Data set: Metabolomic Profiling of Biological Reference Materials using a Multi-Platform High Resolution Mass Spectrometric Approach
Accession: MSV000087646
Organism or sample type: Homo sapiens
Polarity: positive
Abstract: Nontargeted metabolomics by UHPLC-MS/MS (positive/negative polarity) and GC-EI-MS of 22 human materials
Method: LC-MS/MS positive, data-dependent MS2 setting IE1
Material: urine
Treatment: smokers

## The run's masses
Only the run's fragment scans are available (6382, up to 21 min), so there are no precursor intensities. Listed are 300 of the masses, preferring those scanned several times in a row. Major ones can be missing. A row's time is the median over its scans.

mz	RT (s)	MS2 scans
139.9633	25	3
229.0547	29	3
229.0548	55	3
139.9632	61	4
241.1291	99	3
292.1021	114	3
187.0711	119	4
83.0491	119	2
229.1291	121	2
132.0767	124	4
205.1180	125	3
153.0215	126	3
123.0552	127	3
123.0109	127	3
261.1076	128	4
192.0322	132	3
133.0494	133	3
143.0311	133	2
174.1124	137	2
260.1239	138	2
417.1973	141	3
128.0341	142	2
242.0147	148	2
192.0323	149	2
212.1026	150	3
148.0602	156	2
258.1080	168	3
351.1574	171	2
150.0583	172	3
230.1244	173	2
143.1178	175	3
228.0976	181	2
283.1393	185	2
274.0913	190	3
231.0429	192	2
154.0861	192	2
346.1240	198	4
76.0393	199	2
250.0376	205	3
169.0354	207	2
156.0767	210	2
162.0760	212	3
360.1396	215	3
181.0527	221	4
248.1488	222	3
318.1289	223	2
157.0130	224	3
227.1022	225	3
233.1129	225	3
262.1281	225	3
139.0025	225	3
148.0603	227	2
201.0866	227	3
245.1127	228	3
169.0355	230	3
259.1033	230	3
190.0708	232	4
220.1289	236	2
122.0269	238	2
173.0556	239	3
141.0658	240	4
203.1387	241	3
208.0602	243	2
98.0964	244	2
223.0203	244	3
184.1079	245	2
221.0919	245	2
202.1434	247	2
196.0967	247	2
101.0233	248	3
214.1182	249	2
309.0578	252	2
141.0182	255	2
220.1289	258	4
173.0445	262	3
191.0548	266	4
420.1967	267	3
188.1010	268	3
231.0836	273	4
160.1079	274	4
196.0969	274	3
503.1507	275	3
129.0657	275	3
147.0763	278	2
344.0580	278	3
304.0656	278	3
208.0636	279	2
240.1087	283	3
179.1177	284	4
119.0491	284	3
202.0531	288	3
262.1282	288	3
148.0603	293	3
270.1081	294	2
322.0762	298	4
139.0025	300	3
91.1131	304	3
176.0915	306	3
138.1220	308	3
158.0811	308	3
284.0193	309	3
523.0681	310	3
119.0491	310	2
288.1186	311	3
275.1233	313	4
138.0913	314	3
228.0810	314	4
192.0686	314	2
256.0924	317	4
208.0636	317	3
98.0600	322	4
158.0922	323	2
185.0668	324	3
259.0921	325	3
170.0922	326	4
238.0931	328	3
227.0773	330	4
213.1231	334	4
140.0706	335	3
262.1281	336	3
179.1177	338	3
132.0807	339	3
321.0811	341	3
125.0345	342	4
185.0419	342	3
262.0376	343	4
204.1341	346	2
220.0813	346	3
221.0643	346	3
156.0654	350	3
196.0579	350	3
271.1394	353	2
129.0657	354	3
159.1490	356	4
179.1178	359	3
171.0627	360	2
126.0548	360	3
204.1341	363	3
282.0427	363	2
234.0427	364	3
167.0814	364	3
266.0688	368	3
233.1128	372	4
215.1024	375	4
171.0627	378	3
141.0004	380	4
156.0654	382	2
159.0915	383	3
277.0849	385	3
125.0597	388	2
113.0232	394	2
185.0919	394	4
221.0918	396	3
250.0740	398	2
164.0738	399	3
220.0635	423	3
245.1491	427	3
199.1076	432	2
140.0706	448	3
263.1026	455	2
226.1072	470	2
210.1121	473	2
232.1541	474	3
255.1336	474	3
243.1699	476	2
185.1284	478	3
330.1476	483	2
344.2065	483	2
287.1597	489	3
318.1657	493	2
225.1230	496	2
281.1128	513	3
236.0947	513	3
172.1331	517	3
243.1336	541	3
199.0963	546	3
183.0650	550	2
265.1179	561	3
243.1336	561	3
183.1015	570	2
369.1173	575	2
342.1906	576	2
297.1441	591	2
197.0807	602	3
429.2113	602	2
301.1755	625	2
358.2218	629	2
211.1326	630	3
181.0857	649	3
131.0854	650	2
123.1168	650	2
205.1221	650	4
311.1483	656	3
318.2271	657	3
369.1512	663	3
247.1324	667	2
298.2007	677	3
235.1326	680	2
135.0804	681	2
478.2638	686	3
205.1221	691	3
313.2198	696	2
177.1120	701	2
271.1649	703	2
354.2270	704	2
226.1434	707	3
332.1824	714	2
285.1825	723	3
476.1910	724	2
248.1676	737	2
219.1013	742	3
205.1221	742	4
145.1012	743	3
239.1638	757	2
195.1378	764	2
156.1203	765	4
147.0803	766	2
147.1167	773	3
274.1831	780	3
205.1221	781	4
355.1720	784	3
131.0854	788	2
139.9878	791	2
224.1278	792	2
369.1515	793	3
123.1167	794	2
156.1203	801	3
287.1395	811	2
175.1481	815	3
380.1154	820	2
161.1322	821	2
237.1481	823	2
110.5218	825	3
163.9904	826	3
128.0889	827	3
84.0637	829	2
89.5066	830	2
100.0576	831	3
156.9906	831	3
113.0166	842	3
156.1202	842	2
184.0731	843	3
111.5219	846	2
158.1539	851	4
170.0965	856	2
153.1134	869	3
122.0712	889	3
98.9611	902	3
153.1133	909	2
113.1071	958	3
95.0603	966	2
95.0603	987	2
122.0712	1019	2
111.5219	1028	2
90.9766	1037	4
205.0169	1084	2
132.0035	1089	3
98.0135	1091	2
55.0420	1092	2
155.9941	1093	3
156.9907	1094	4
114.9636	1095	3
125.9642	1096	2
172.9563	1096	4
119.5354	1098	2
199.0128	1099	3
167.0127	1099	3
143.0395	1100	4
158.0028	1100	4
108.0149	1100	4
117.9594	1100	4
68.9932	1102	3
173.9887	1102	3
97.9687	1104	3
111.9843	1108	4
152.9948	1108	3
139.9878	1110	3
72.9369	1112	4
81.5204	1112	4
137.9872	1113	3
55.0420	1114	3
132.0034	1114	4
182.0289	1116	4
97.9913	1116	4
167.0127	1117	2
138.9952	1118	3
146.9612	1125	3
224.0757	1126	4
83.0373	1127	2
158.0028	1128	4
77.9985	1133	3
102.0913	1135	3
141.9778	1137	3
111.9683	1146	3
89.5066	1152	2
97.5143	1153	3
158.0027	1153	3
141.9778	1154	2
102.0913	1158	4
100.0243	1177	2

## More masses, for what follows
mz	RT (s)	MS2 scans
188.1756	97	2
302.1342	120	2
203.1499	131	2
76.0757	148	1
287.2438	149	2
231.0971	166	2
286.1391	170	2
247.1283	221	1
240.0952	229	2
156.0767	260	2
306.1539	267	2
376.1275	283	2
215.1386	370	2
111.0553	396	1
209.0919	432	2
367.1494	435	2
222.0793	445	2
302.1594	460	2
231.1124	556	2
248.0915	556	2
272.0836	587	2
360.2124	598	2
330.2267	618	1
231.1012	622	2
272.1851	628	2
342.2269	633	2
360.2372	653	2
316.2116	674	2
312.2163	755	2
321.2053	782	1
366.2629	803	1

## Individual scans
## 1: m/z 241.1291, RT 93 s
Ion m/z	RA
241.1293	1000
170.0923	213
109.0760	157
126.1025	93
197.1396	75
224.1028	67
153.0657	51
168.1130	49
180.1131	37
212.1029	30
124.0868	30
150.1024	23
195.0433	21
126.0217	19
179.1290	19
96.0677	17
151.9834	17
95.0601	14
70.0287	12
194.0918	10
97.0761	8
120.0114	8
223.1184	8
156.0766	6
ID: Neutral formula C10H16N4O3 ([M+H]+); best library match Anserine, SMILES Cn1cncc1CC(N=C(O)CCN)C(=O)O. Compound class: Peptidomimetics.
Assigned peaks: 95.0601 C5H7N2+; 97.0761 C5H9N2+; 109.0760 C6H9N2+; 124.0868 C6H10N3+; 126.1025 C6H12N3+; 150.1024 C8H12N3+ (loss of C2H5NO3); 153.0657 C7H9N2O2+ (loss of C3H8N2O); 168.1130 C8H14N3O+ (loss of C2H3NO2); 170.0923 C7H12N3O2+ (loss of C3H5NO); 179.1290 C9H15N4+ (loss of CH2O3); 180.1131 C9H14N3O+ (loss of CH3NO2); 194.0918 C9H12N3O2+ (loss of CH5NO); 197.1396 C9H17N4O+ (loss of CO2); 212.1029 C9H14N3O3+ (loss of CH3N); 223.1184 C10H15N4O2+ (loss of H2O); 224.1028 C10H14N3O3+ (loss of NH3); 241.1293 precursor

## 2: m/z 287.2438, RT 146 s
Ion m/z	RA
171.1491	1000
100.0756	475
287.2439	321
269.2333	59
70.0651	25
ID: Likely N1,N12-Diacetylspermine, CC(=O)NCCCNCCCCNCCCNC(C)=O (C14H30N4O2, [M+H]+). Class: Carboximidic acids and derivatives.
Ranked candidates for C14H30N4O2 [M+H]+: N1,N12-Diacetylspermine, CC(=O)NCCCNCCCCNCCCNC(C)=O 0.72; other 0.28
Assigned peaks: 100.0756 C5H10NO+; 171.1491 C9H19N2O+; 269.2333 C14H29N4O+ (loss of H2O); 287.2439 precursor

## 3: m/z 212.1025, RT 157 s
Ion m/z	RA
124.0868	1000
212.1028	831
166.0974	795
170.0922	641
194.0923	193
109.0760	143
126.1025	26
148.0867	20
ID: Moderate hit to N-Acetyl-3-methylhistidine, CC(=O)NC(Cc1cncn1C)C(=O)O; C9H13N3O3 as [M+H]+. The formula is firmer than the structure. Belongs to Organic acids and derivatives > Carboxylic acids and derivatives.
Assigned peaks: 109.0760 C6H9N2+; 124.0868 C6H10N3+ (loss of C3H4O3); 126.1025 C6H12N3+ (loss of C3H2O3); 148.0867 C8H10N3+ (loss of CH2O2 + H2O); 166.0974 C8H12N3O+ (loss of CH2O2); 170.0922 C7H12N3O2+ (loss of C2H2O); 194.0923 C9H12N3O2+ (loss of H2O); 212.1028 precursor

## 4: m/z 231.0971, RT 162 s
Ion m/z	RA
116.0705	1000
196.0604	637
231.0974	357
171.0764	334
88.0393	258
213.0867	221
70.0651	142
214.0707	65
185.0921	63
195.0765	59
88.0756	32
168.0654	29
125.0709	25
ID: [M+H]+ of C9H14N2O5; probably Aspartyl-proline, NC(CC(=O)O)C(=O)N1CCCC1C(=O)O or a near isomer. Class: Carboxylic acids and derivatives.
Assigned peaks: 70.0651 C4H8N+; 88.0393 C3H6NO2+; 116.0705 C5H10NO2+; 171.0764 C7H11N2O3+ (loss of C2H4O2); 185.0921 C8H13N2O3+ (loss of CH2O2); 195.0765 C9H11N2O3+ (loss of 2 H2O); 196.0604 C9H10NO4+ (loss of H2O + NH3); 213.0867 C9H13N2O4+ (loss of H2O); 214.0707 C9H12NO5+ (loss of NH3); 231.0974 precursor

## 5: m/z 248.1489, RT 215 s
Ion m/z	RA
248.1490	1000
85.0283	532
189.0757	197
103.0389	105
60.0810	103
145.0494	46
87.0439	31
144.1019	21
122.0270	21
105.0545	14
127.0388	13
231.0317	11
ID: C11H21NO5, seen as [M+H]+: CAR 4:0;O. (acylcarnitine).
Assigned peaks: 60.0810 C3H10N+; 85.0283 C4H5O2+; 103.0389 C4H7O3+; 144.1019 C7H14NO2+; 189.0757 C8H13O5+ (loss of C3H9N); 248.1490 precursor

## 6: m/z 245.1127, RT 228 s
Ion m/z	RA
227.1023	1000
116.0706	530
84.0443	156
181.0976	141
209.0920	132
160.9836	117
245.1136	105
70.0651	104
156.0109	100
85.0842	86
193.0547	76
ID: Tentatively Glu-Pro, NC(CCC(=O)O)C(=O)N1CCCC1C(=O)O or a related isomer (C10H16N2O5, [M+H]+). Class: Carboxylic acids and derivatives.
Assigned peaks: 70.0651 C4H8N+; 84.0443 C4H6NO+; 116.0706 C5H10NO2+; 181.0976 C9H13N2O2+ (loss of CH2O2 + H2O); 209.0920 C10H13N2O3+ (loss of 2 H2O); 227.1023 C10H15N2O4+ (loss of H2O); 245.1136 precursor

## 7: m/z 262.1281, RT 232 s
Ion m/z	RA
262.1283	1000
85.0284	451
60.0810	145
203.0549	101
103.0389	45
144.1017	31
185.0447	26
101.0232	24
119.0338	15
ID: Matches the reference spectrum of CAR 4:1;O2: C11H19NO6, ion [M+H]+. Only the carbons, unsaturation and extra oxygens of the chain are known. Belongs to acylcarnitine.
Assigned peaks: 60.0810 C3H10N+; 85.0284 C4H5O2+; 101.0232 C4H5O3+; 103.0389 C4H7O3+; 144.1017 C7H14NO2+; 185.0447 C8H9O5+; 203.0549 C8H11O6+ (loss of C3H9N); 262.1283 precursor

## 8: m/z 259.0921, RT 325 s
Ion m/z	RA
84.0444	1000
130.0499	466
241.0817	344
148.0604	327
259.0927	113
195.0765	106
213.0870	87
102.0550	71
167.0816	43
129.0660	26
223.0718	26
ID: Tentatively Glu-glu, NC(CCC(=O)O)C(=O)NC(CCC(=O)O)C(=O)O or a related isomer (C10H16N2O7, [M+H-H2O]+). Class: Carboxylic acids and derivatives.
Assigned peaks: 84.0444 C4H6NO+; 102.0550 C4H8NO2+; 130.0499 C5H8NO3+; 148.0604 C5H10NO4+; 167.0816 C8H11N2O2+ (loss of C2H4O4); 195.0765 C9H11N2O3+ (loss of CH2O2 + H2O); 213.0870 C9H13N2O4+ (loss of CH2O2); 241.0817 C10H13N2O5+ (loss of H2O); 259.0927 precursor

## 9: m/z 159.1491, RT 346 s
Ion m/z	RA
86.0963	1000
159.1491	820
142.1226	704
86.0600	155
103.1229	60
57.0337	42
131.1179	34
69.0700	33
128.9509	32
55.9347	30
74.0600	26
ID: Neutral formula C8H18N2O ([M+H]+); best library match C3:0 Cadaverine, SMILES C(CCN)CCNC(=O)CC.
Assigned peaks: 57.0337 C3H5O+; 69.0700 C5H9+ (loss of C3H10N2O); 74.0600 C3H8NO+ (loss of C5H11N); 86.0600 C4H8NO+ (loss of C4H11N); 86.0963 C5H12N+ (loss of C3H7NO); 103.1229 C5H15N2+ (loss of C3H4O); 142.1226 C8H16NO+ (loss of NH3); 159.1491 precursor

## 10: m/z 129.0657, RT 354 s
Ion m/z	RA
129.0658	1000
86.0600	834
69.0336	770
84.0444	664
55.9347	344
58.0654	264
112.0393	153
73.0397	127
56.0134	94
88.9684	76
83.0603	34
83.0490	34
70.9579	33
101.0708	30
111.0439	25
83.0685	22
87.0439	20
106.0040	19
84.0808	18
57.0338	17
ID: [M+H]+, C5H8N2O2, CC1CNC(=O)NC1=O, 5,6-dihydro thymine [level 2]. (Diazines).
Assigned peaks: 56.0134 C2H2NO+ (loss of C3H7NO); 58.0654 C3H8N+ (loss of C2HNO2); 69.0336 C4H5O+ (loss of CH4N2O); 73.0397 C2H5N2O+ (loss of C3H4O); 84.0444 C4H6NO+ (loss of CH3NO); 86.0600 C4H8NO+ (loss of HNCO); 101.0708 C4H9N2O+ (loss of CO); 112.0393 C5H6NO2+ (loss of NH3); 129.0658 precursor

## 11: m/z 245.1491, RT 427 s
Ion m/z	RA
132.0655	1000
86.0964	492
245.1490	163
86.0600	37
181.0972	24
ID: [M+H]+ of C11H20N2O4; probably CC(C)CC(N)C(=O)N1CC(O)CC1C(=O)O or a near isomer. Class: Carboxylic acids and derivatives.
Assigned peaks: 86.0964 C5H12N+; 132.0655 C5H10NO3+; 245.1490 precursor

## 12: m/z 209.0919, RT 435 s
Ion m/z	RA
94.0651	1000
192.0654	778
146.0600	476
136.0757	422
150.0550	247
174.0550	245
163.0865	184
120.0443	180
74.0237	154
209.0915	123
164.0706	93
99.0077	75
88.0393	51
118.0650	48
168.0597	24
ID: Level 2: Kynurenine | C10H12N2O3 | [M+H]+ | Nc1ccccc1C(=O)CC(N)C(=O)O. Compound class: Organic oxygen compounds > Organooxygen compounds.
Assigned peaks: 74.0237 C2H4NO2+; 88.0393 C3H6NO2+; 94.0651 C6H8N+; 99.0077 C4H3O3+; 118.0650 C8H8N+ (loss of C2H5NO3); 120.0443 C7H6NO+ (loss of C3H7NO2); 136.0757 C8H10NO+ (loss of C2H3NO2); 146.0600 C9H8NO+ (loss of CH5NO2); 150.0550 C8H8NO2+ (loss of C2H5NO); 163.0865 C9H11N2O+ (loss of CH2O2); 164.0706 C9H10NO2+ (loss of CH3NO); 174.0550 C10H8NO2+ (loss of H2O + NH3); 192.0654 C10H10NO3+ (loss of NH3); 209.0915 precursor

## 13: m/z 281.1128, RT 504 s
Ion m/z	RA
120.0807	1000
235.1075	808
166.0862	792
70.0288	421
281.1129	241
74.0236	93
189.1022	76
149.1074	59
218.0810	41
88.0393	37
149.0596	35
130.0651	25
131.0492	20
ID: Tentatively beta-aspartyl-phenylalanine, NC(CC(=O)NC(Cc1ccccc1)C(=O)O)C(=O)O (C13H16N2O5, [M+H]+).
Ranked candidates for C13H16N2O5 [M+H]+: beta-aspartyl-phenylalanine, NC(CC(=O)NC(Cc1ccccc1)C(=O)O)C(=O)O 0.62; Asp-Phe, NC(CC(=O)O)C(=O)NC(Cc1ccccc1)C(=O)O 0.05; other 0.33
Assigned peaks: 70.0288 C3H4NO+; 74.0236 C2H4NO2+; 120.0807 C8H10N+; 149.1074 C9H13N2+; 166.0862 C9H12NO2+; 189.1022 C11H13N2O+ (loss of C2H4O4); 218.0810 C12H12NO3+ (loss of CH5NO2); 235.1075 C12H15N2O3+ (loss of CH2O2); 281.1129 precursor

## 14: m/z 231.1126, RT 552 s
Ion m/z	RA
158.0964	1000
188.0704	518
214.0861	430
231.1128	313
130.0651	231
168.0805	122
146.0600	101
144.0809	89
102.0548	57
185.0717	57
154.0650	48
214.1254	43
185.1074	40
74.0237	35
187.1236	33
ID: [M+H]+, C13H14N2O2, N1C(C(=O)O)Cc2c([nH]c3ccccc23)C1C, Tetrahydroharman-3-carboxylic acid [level 2]. Class: Alkaloids and derivatives / Harmala alkaloids.
Assigned peaks: 74.0237 C2H4NO2+; 102.0548 C4H8NO2+; 130.0651 C9H8N+ indolylmethyl (quinolinium); 144.0809 C10H10N+ (loss of C3H5NO2); 146.0600 C9H8NO+ (loss of C4H7NO); 154.0650 C11H8N+ (loss of C2H7NO2); 158.0964 C11H12N+ (loss of C2H3NO2); 168.0805 C12H10N+ (loss of CH5NO2); 185.1074 C12H13N2+ (loss of CH2O2); 187.1236 C12H15N2+ (loss of CO2); 188.0704 C11H10NO2+ (loss of C2H5N); 214.0861 C13H12NO2+ (loss of NH3); 231.1128 precursor

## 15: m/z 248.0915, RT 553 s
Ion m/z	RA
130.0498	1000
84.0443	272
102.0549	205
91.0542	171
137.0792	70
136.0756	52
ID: Tentatively N-Phenylacetylglutamic acid, O=C(O)CCC(NC(=O)Cc1ccccc1)C(=O)O or a related isomer (C13H15NO5, [M+H-H2O]+). Class: Carboxylic acids and derivatives.
Ranked candidates for C13H15NO5 [M+H-H2O]+: N-Phenylacetylglutamic acid, O=C(O)CCC(NC(=O)Cc1ccccc1)C(=O)O 0.44; other 0.56
Assigned peaks: 84.0443 C4H6NO+; 91.0542 C7H7+; 102.0549 C4H8NO2+; 130.0498 C5H8NO3+; 136.0756 C8H10NO+

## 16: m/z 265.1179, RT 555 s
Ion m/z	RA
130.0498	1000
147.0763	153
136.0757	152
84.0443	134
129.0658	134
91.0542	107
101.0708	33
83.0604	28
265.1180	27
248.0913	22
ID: Phenylacetylglutamine, C13H16N2O4, [M+H]+, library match (level 2). SMILES c1ccccc1CC(O)=NC(CCC(=N)O)C(=O)O. (Organic acids and derivatives / Carboxylic acids and derivatives).
Assigned peaks: 83.0604 C4H7N2+; 84.0443 C4H6NO+; 91.0542 C7H7+ benzyl/tropylium; 101.0708 C4H9N2O+; 129.0658 C5H9N2O2+; 130.0498 C5H8NO3+; 136.0757 C8H10NO+; 147.0763 C5H11N2O3+; 248.0913 C13H14NO4+ (loss of NH3); 265.1180 precursor

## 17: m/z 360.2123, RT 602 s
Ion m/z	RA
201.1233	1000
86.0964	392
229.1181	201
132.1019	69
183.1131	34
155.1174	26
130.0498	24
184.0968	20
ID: Tentatively Asp-Ile-Ile, CCC(C)C(NC(=O)C(NC(=O)C(N)CC(=O)O)C(C)CC)C(=O)O or a related isomer (C16H29N3O6, [M+H]+).
Assigned peaks: 86.0964 C5H12N+; 132.1019 C6H14NO2+; 201.1233 C9H17N2O3+; 229.1181 C10H17N2O4+

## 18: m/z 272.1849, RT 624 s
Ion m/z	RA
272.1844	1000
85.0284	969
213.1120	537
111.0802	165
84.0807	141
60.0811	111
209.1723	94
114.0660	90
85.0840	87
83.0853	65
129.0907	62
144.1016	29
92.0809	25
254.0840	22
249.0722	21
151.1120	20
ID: [M+H]+ of CAR 7:1, C14H25NO4 (rule-based lipid annotation).
Assigned peaks: 60.0811 C3H10N+; 83.0853 C6H11+; 84.0807 C5H10N+; 85.0284 C4H5O2+; 111.0802 C7H11O+; 129.0907 C7H13O2+; 213.1120 C11H17O4+ (loss of C3H9N); 272.1844 precursor

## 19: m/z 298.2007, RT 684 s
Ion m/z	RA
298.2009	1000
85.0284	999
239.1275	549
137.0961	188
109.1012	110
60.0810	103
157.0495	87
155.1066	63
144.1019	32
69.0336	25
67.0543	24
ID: acylcarnitine; CAR 9:2; C16H27NO4; [M+H]+.
Assigned peaks: 60.0810 C3H10N+; 85.0284 C4H5O2+; 109.1012 C8H13+; 137.0961 C9H13O+; 155.1066 C9H15O2+; 157.0495 C7H9O4+; 239.1275 C13H19O4+ (loss of C3H9N); 298.2009 precursor

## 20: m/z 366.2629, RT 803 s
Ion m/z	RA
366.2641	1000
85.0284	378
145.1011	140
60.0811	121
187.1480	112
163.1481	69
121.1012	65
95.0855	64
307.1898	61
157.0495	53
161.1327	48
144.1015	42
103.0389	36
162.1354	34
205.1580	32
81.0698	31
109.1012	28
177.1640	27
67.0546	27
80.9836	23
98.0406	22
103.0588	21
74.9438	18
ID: [M+H]+ of CAR 14:3, C21H35NO4 (rule-based lipid annotation).
Assigned peaks: 60.0811 C3H10N+; 67.0546 C5H7+; 81.0698 C6H9+; 85.0284 C4H5O2+; 95.0855 C7H11+; 103.0389 C4H7O3+; 109.1012 C8H13+; 121.1012 C9H13+; 144.1015 C7H14NO2+; 145.1011 C11H13+; 157.0495 C7H9O4+; 161.1327 C12H17+; 163.1481 C12H19+; 177.1640 C13H21+; 187.1480 C14H19+; 205.1580 C14H21O+; 307.1898 C18H27O4+ (loss of C3H9N); 366.2641 precursor

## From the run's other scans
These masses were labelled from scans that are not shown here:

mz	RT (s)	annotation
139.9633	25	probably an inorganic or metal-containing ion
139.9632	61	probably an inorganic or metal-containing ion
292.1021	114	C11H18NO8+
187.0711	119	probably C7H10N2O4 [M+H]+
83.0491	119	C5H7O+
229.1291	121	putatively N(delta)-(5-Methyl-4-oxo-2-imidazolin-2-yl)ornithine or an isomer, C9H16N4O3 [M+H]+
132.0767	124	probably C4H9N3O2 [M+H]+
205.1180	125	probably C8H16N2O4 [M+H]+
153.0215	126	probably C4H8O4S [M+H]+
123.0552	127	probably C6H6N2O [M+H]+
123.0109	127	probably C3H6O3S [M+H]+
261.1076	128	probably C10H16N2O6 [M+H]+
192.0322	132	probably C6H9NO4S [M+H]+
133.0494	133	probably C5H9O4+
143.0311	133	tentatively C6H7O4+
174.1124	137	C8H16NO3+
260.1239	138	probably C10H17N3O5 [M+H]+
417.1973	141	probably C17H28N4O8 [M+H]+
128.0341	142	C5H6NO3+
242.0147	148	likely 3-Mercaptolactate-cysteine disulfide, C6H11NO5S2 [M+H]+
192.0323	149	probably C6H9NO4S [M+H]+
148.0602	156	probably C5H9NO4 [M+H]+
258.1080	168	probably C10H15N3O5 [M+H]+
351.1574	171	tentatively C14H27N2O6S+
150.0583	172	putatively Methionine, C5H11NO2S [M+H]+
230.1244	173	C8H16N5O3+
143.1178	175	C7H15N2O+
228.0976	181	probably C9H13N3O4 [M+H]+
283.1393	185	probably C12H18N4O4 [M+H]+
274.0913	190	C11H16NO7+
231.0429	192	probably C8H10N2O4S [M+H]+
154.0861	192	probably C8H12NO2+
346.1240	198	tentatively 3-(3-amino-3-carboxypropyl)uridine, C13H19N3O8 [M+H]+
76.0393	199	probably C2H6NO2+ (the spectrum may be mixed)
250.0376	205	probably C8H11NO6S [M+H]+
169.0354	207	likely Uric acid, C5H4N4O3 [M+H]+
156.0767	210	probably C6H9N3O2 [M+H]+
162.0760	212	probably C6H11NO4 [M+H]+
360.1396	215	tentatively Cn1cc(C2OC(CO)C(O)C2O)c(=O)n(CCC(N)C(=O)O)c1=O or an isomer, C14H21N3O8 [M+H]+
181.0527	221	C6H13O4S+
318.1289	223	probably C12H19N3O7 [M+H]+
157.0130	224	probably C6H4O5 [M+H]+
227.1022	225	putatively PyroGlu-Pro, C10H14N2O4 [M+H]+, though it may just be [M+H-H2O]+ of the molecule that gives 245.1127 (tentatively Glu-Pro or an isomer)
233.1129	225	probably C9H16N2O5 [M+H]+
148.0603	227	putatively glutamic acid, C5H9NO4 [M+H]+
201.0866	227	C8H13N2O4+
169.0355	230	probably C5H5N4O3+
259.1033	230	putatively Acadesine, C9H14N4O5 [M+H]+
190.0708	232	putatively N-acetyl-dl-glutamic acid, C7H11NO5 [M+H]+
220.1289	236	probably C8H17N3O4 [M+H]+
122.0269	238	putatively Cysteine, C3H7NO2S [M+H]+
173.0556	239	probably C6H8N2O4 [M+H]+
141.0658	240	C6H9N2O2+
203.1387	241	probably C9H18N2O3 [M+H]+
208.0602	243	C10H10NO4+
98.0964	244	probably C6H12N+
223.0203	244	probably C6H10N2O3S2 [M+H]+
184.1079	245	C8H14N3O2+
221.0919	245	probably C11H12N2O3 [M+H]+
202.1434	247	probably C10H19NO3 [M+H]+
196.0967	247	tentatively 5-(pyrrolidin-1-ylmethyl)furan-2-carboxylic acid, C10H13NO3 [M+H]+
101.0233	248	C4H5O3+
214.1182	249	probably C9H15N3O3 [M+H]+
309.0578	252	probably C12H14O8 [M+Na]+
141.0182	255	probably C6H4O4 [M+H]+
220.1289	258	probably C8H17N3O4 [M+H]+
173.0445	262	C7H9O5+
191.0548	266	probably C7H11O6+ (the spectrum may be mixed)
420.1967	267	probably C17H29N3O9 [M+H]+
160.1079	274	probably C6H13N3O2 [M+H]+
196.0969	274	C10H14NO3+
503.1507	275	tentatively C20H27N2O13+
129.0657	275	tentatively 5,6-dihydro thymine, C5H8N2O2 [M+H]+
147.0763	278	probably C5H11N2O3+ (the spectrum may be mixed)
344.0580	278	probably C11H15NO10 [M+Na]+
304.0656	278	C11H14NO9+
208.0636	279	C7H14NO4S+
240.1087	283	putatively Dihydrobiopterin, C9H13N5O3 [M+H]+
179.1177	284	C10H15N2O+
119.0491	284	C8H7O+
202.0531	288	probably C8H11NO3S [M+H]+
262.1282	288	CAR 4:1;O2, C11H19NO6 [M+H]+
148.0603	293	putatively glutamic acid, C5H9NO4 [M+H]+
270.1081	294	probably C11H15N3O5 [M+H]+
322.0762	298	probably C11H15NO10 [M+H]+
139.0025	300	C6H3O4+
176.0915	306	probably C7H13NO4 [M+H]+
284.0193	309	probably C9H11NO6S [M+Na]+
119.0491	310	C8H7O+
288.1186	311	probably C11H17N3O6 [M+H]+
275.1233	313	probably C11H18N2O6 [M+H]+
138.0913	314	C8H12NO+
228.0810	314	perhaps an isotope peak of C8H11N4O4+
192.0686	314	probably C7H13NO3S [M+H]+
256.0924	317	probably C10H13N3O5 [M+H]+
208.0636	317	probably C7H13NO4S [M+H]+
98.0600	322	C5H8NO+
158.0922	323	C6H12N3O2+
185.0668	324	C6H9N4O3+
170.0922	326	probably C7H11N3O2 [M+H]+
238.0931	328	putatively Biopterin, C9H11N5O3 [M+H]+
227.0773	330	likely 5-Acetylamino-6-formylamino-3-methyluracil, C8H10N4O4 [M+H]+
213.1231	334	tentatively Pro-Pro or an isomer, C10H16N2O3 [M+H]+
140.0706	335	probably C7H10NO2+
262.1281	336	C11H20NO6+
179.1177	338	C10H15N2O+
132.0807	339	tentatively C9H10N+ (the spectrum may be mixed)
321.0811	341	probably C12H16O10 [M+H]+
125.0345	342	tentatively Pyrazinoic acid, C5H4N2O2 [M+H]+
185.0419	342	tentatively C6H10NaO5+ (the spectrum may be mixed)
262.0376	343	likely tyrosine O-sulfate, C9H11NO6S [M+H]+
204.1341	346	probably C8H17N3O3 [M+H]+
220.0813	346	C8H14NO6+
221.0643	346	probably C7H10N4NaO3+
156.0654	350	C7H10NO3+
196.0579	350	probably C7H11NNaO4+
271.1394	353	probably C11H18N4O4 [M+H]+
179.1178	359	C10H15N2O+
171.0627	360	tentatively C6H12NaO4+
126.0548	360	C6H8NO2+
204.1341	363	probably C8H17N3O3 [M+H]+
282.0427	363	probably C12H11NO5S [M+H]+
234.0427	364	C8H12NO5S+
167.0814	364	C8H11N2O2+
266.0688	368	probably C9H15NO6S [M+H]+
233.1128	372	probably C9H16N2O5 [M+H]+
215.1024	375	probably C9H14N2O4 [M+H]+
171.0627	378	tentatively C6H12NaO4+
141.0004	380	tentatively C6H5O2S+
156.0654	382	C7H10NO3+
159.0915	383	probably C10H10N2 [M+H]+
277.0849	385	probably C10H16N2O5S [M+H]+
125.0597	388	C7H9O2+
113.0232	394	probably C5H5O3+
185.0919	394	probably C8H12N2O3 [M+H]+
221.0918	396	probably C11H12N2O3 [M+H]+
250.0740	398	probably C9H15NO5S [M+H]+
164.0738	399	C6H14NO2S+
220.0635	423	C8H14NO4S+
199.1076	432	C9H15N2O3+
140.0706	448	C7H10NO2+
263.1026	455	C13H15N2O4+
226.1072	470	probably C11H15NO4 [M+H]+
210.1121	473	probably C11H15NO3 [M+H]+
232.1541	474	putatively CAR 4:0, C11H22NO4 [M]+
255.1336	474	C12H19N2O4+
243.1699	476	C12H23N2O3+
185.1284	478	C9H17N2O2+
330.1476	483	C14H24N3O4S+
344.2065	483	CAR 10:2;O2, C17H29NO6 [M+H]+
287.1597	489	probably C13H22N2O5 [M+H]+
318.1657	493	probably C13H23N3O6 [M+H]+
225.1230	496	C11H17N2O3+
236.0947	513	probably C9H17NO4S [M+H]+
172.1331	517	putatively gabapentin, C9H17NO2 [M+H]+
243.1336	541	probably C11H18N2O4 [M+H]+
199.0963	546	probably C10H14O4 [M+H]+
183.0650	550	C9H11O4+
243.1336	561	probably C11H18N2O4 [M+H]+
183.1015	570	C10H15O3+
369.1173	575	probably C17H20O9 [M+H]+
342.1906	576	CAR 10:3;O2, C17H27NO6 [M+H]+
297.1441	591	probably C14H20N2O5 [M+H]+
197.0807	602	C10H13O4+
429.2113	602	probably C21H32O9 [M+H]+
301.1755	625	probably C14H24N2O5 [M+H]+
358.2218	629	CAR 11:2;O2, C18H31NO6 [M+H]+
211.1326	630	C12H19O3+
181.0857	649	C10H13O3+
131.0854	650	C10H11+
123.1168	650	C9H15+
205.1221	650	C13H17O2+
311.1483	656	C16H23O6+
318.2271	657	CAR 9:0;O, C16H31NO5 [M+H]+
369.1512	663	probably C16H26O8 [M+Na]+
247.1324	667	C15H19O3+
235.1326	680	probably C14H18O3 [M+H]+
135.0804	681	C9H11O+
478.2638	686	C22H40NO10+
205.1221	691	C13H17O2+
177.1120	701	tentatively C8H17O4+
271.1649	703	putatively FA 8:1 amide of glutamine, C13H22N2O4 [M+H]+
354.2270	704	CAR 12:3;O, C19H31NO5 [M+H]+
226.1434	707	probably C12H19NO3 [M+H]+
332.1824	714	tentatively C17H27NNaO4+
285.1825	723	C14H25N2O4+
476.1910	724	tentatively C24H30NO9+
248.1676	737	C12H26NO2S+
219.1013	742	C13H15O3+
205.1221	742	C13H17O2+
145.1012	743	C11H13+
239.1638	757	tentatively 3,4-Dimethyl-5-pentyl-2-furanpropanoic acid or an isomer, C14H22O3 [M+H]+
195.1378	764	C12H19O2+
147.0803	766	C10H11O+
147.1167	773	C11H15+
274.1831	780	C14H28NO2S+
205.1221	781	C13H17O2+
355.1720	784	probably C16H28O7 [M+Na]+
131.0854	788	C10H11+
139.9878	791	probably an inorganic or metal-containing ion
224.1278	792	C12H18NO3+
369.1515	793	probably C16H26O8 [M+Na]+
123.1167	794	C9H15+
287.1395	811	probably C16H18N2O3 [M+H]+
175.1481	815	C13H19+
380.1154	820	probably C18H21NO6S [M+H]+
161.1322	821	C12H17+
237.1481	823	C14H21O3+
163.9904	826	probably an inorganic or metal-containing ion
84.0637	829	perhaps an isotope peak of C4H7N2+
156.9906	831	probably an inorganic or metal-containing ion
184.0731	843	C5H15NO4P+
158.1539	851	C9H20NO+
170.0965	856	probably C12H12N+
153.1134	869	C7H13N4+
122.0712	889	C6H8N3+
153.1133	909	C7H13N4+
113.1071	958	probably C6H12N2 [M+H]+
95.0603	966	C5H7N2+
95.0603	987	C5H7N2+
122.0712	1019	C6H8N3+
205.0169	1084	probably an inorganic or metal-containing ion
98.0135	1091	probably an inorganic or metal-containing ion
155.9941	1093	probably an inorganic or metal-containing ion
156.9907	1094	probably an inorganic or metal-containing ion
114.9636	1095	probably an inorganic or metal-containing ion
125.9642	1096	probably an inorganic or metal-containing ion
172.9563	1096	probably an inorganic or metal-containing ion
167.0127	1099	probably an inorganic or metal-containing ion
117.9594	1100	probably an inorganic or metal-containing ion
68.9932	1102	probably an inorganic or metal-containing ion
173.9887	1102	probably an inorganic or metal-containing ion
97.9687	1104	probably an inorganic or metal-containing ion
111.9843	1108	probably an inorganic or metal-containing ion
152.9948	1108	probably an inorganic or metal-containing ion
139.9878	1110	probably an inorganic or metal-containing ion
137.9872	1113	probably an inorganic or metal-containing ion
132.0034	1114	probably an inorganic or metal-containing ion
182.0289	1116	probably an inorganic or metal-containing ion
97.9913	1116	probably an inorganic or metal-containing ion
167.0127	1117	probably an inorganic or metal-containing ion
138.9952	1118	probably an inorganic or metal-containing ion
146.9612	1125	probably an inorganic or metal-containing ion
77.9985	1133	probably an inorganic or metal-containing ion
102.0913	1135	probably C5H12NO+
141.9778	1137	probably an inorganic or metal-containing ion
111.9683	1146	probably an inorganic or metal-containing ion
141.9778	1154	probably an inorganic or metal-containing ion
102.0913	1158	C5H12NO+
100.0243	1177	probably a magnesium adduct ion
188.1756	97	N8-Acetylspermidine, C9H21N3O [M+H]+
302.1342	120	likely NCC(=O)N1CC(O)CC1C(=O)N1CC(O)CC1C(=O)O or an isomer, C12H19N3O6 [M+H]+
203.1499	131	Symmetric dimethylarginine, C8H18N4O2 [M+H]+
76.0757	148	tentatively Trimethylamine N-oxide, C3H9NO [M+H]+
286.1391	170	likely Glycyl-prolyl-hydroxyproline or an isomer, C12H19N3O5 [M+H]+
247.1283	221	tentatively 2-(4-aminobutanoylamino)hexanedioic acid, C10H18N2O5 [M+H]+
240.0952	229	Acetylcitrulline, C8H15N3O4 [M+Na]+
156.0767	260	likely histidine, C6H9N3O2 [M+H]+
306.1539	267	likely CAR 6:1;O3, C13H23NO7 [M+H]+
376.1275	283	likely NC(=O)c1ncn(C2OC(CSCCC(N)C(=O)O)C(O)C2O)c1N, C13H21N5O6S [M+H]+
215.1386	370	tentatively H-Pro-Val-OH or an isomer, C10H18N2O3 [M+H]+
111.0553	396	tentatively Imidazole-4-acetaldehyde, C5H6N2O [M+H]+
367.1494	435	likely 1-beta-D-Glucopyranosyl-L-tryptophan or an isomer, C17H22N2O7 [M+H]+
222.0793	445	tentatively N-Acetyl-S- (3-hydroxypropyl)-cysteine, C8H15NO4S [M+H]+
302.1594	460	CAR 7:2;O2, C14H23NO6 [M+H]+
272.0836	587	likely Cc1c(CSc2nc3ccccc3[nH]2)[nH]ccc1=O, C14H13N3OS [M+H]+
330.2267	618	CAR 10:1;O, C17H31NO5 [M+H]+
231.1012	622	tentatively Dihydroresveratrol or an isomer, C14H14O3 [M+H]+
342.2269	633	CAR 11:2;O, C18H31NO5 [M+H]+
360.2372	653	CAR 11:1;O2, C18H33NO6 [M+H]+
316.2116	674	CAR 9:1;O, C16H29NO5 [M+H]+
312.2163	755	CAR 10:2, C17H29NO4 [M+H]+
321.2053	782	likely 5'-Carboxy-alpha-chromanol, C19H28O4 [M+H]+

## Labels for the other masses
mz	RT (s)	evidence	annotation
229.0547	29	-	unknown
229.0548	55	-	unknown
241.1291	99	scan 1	putatively Anserine, C10H16N4O3 [M+H]+
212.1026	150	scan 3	tentatively N-Acetyl-3-methylhistidine or an isomer, C9H13N3O3 [M+H]+
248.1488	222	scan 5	putatively CAR 4:0;O, C11H21NO5 [M+H]+
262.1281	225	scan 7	putatively CAR 4:1;O2, C11H19NO6 [M+H]+
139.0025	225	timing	probably [M+H-H2O]+ of the molecule that gives 157.0130 (C6H4O5)
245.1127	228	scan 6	tentatively Glu-Pro or an isomer, C10H16N2O5 [M+H]+
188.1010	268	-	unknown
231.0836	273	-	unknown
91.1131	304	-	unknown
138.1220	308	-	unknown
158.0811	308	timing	probably [M+H-H2O]+ of the molecule that gives 176.0915 (C7H13NO4)
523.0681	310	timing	probably [2M+H]+ of the molecule that gives 284.0193 (C9H11NO6S)
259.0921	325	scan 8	tentatively Glu-glu or an isomer, C10H16N2O7 [M+H-H2O]+
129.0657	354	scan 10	putatively 5,6-dihydro thymine, C5H8N2O2 [M+H]+
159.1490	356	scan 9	putatively C3:0 Cadaverine, C8H18N2O [M+H]+
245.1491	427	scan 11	likely CC(C)CC(N)C(=O)N1CC(O)CC1C(=O)O or an isomer, C11H20N2O4 [M+H]+
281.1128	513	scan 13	tentatively beta-aspartyl-phenylalanine, C13H16N2O5 [M+H]+
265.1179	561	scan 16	putatively Phenylacetylglutamine, C13H16N2O4 [M+H]+
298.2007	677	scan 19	CAR 9:2, C16H27NO4 [M+H]+
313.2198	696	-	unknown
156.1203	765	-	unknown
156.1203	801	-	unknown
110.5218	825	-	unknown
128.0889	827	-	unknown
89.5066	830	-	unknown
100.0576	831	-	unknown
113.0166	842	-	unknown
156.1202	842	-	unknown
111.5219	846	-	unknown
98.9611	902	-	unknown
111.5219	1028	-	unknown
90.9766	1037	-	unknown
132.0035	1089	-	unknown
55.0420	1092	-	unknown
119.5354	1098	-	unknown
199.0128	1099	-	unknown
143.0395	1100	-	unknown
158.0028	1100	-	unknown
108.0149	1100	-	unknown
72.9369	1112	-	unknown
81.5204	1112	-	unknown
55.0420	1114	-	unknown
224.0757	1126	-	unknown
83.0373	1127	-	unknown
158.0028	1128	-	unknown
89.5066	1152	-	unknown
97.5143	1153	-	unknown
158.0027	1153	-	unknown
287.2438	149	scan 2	likely N1,N12-Diacetylspermine, C14H30N4O2 [M+H]+
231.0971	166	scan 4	likely Aspartyl-proline or an isomer, C9H14N2O5 [M+H]+
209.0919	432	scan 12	putatively Kynurenine, C10H12N2O3 [M+H]+
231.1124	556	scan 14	putatively Tetrahydroharman-3-carboxylic acid, C13H14N2O2 [M+H]+
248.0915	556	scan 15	tentatively N-Phenylacetylglutamic acid or an isomer, C13H15NO5 [M+H-H2O]+
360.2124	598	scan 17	tentatively Asp-Ile-Ile or an isomer, C16H29N3O6 [M+H]+
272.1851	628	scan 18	CAR 7:1, C14H25NO4 [M+H]+
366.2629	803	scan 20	CAR 14:3, C21H35NO4 [M+H]+

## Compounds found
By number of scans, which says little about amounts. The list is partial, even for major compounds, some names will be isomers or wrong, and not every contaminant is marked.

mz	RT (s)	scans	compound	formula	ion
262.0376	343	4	likely tyrosine O-sulfate	C9H11NO6S	[M+H]+
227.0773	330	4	likely 5-Acetylamino-6-formylamino-3-methyluracil	C8H10N4O4	[M+H]+
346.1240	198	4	tentatively 3-(3-amino-3-carboxypropyl)uridine	C13H19N3O8	[M+H]+
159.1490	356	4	putatively C3:0 Cadaverine	C8H18N2O	[M+H]+
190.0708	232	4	putatively N-acetyl-dl-glutamic acid	C7H11NO5	[M+H]+
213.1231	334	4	tentatively Pro-Pro or an isomer	C10H16N2O3	[M+H]+
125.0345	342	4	tentatively Pyrazinoic acid	C5H4N2O2	[M+H]+
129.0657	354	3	putatively 5,6-dihydro thymine	C5H8N2O2	[M+H]+
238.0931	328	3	putatively Biopterin	C9H11N5O3	[M+H]+
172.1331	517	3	putatively gabapentin	C9H17NO2	[M+H]+
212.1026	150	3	tentatively N-Acetyl-3-methylhistidine or an isomer	C9H13N3O3	[M+H]+
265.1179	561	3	putatively Phenylacetylglutamine	C13H16N2O4	[M+H]+
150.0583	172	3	putatively Methionine	C5H11NO2S	[M+H]+
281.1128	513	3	tentatively beta-aspartyl-phenylalanine	C13H16N2O5	[M+H]+
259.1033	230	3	putatively Acadesine	C9H14N4O5	[M+H]+
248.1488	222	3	putatively CAR 4:0;O	C11H21NO5	[M+H]+
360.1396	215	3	tentatively Cn1cc(C2OC(CO)C(O)C2O)c(=O)n(CCC(N)C(=O)O)c1=O or an isomer	C14H21N3O8	[M+H]+
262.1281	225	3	putatively CAR 4:1;O2	C11H19NO6	[M+H]+
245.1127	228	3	tentatively Glu-Pro or an isomer	C10H16N2O5	[M+H]+
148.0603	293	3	putatively glutamic acid	C5H9NO4	[M+H]+
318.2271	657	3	CAR 9:0;O	C16H31NO5	[M+H]+
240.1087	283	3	putatively Dihydrobiopterin	C9H13N5O3	[M+H]+
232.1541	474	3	putatively CAR 4:0	C11H22NO4	[M]+
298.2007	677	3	CAR 9:2	C16H27NO4	[M+H]+
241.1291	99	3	putatively Anserine	C10H16N4O3	[M+H]+
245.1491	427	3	likely CC(C)CC(N)C(=O)N1CC(O)CC1C(=O)O or an isomer	C11H20N2O4	[M+H]+
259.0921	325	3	tentatively Glu-glu or an isomer	C10H16N2O7	[M+H-H2O]+
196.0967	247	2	tentatively 5-(pyrrolidin-1-ylmethyl)furan-2-carboxylic acid	C10H13NO3	[M+H]+
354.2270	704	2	CAR 12:3;O	C19H31NO5	[M+H]+
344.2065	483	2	CAR 10:2;O2	C17H29NO6	[M+H]+
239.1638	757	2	tentatively 3,4-Dimethyl-5-pentyl-2-furanpropanoic acid or an isomer	C14H22O3	[M+H]+
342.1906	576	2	CAR 10:3;O2	C17H27NO6	[M+H]+
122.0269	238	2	putatively Cysteine	C3H7NO2S	[M+H]+
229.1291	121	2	putatively N(delta)-(5-Methyl-4-oxo-2-imidazolin-2-yl)ornithine or an isomer	C9H16N4O3	[M+H]+
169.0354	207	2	likely Uric acid	C5H4N4O3	[M+H]+
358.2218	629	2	CAR 11:2;O2	C18H31NO6	[M+H]+
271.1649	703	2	putatively FA 8:1 amide of glutamine	C13H22N2O4	[M+H]+
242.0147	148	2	likely 3-Mercaptolactate-cysteine disulfide	C6H11NO5S2	[M+H]+
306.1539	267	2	likely CAR 6:1;O3	C13H23NO7	[M+H]+
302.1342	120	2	likely NCC(=O)N1CC(O)CC1C(=O)N1CC(O)CC1C(=O)O or an isomer	C12H19N3O6	[M+H]+
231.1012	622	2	tentatively Dihydroresveratrol or an isomer	C14H14O3	[M+H]+
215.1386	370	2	tentatively H-Pro-Val-OH or an isomer	C10H18N2O3	[M+H]+
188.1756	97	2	N8-Acetylspermidine	C9H21N3O	[M+H]+
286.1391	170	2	likely Glycyl-prolyl-hydroxyproline or an isomer	C12H19N3O5	[M+H]+
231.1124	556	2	putatively Tetrahydroharman-3-carboxylic acid	C13H14N2O2	[M+H]+
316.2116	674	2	CAR 9:1;O	C16H29NO5	[M+H]+
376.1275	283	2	likely NC(=O)c1ncn(C2OC(CSCCC(N)C(=O)O)C(O)C2O)c1N	C13H21N5O6S	[M+H]+
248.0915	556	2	tentatively N-Phenylacetylglutamic acid or an isomer	C13H15NO5	[M+H-H2O]+
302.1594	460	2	CAR 7:2;O2	C14H23NO6	[M+H]+
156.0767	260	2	likely histidine	C6H9N3O2	[M+H]+
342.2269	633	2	CAR 11:2;O	C18H31NO5	[M+H]+
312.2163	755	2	CAR 10:2	C17H29NO4	[M+H]+
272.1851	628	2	CAR 7:1	C14H25NO4	[M+H]+
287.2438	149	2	likely N1,N12-Diacetylspermine	C14H30N4O2	[M+H]+
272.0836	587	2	likely Cc1c(CSc2nc3ccccc3[nH]2)[nH]ccc1=O	C14H13N3OS	[M+H]+
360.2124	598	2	tentatively Asp-Ile-Ile or an isomer	C16H29N3O6	[M+H]+
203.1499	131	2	Symmetric dimethylarginine	C8H18N4O2	[M+H]+
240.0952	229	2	Acetylcitrulline	C8H15N3O4	[M+Na]+
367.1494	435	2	likely 1-beta-D-Glucopyranosyl-L-tryptophan or an isomer	C17H22N2O7	[M+H]+
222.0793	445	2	tentatively N-Acetyl-S- (3-hydroxypropyl)-cysteine	C8H15NO4S	[M+H]+
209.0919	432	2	putatively Kynurenine	C10H12N2O3	[M+H]+
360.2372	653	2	CAR 11:1;O2	C18H33NO6	[M+H]+
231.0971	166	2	likely Aspartyl-proline or an isomer	C9H14N2O5	[M+H]+
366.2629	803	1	CAR 14:3	C21H35NO4	[M+H]+
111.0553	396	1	tentatively Imidazole-4-acetaldehyde	C5H6N2O	[M+H]+
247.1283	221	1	tentatively 2-(4-aminobutanoylamino)hexanedioic acid	C10H18N2O5	[M+H]+
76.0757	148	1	tentatively Trimethylamine N-oxide	C3H9NO	[M+H]+
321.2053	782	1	likely 5'-Carboxy-alpha-chromanol	C19H28O4	[M+H]+
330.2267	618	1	CAR 10:1;O	C17H31NO5	[M+H]+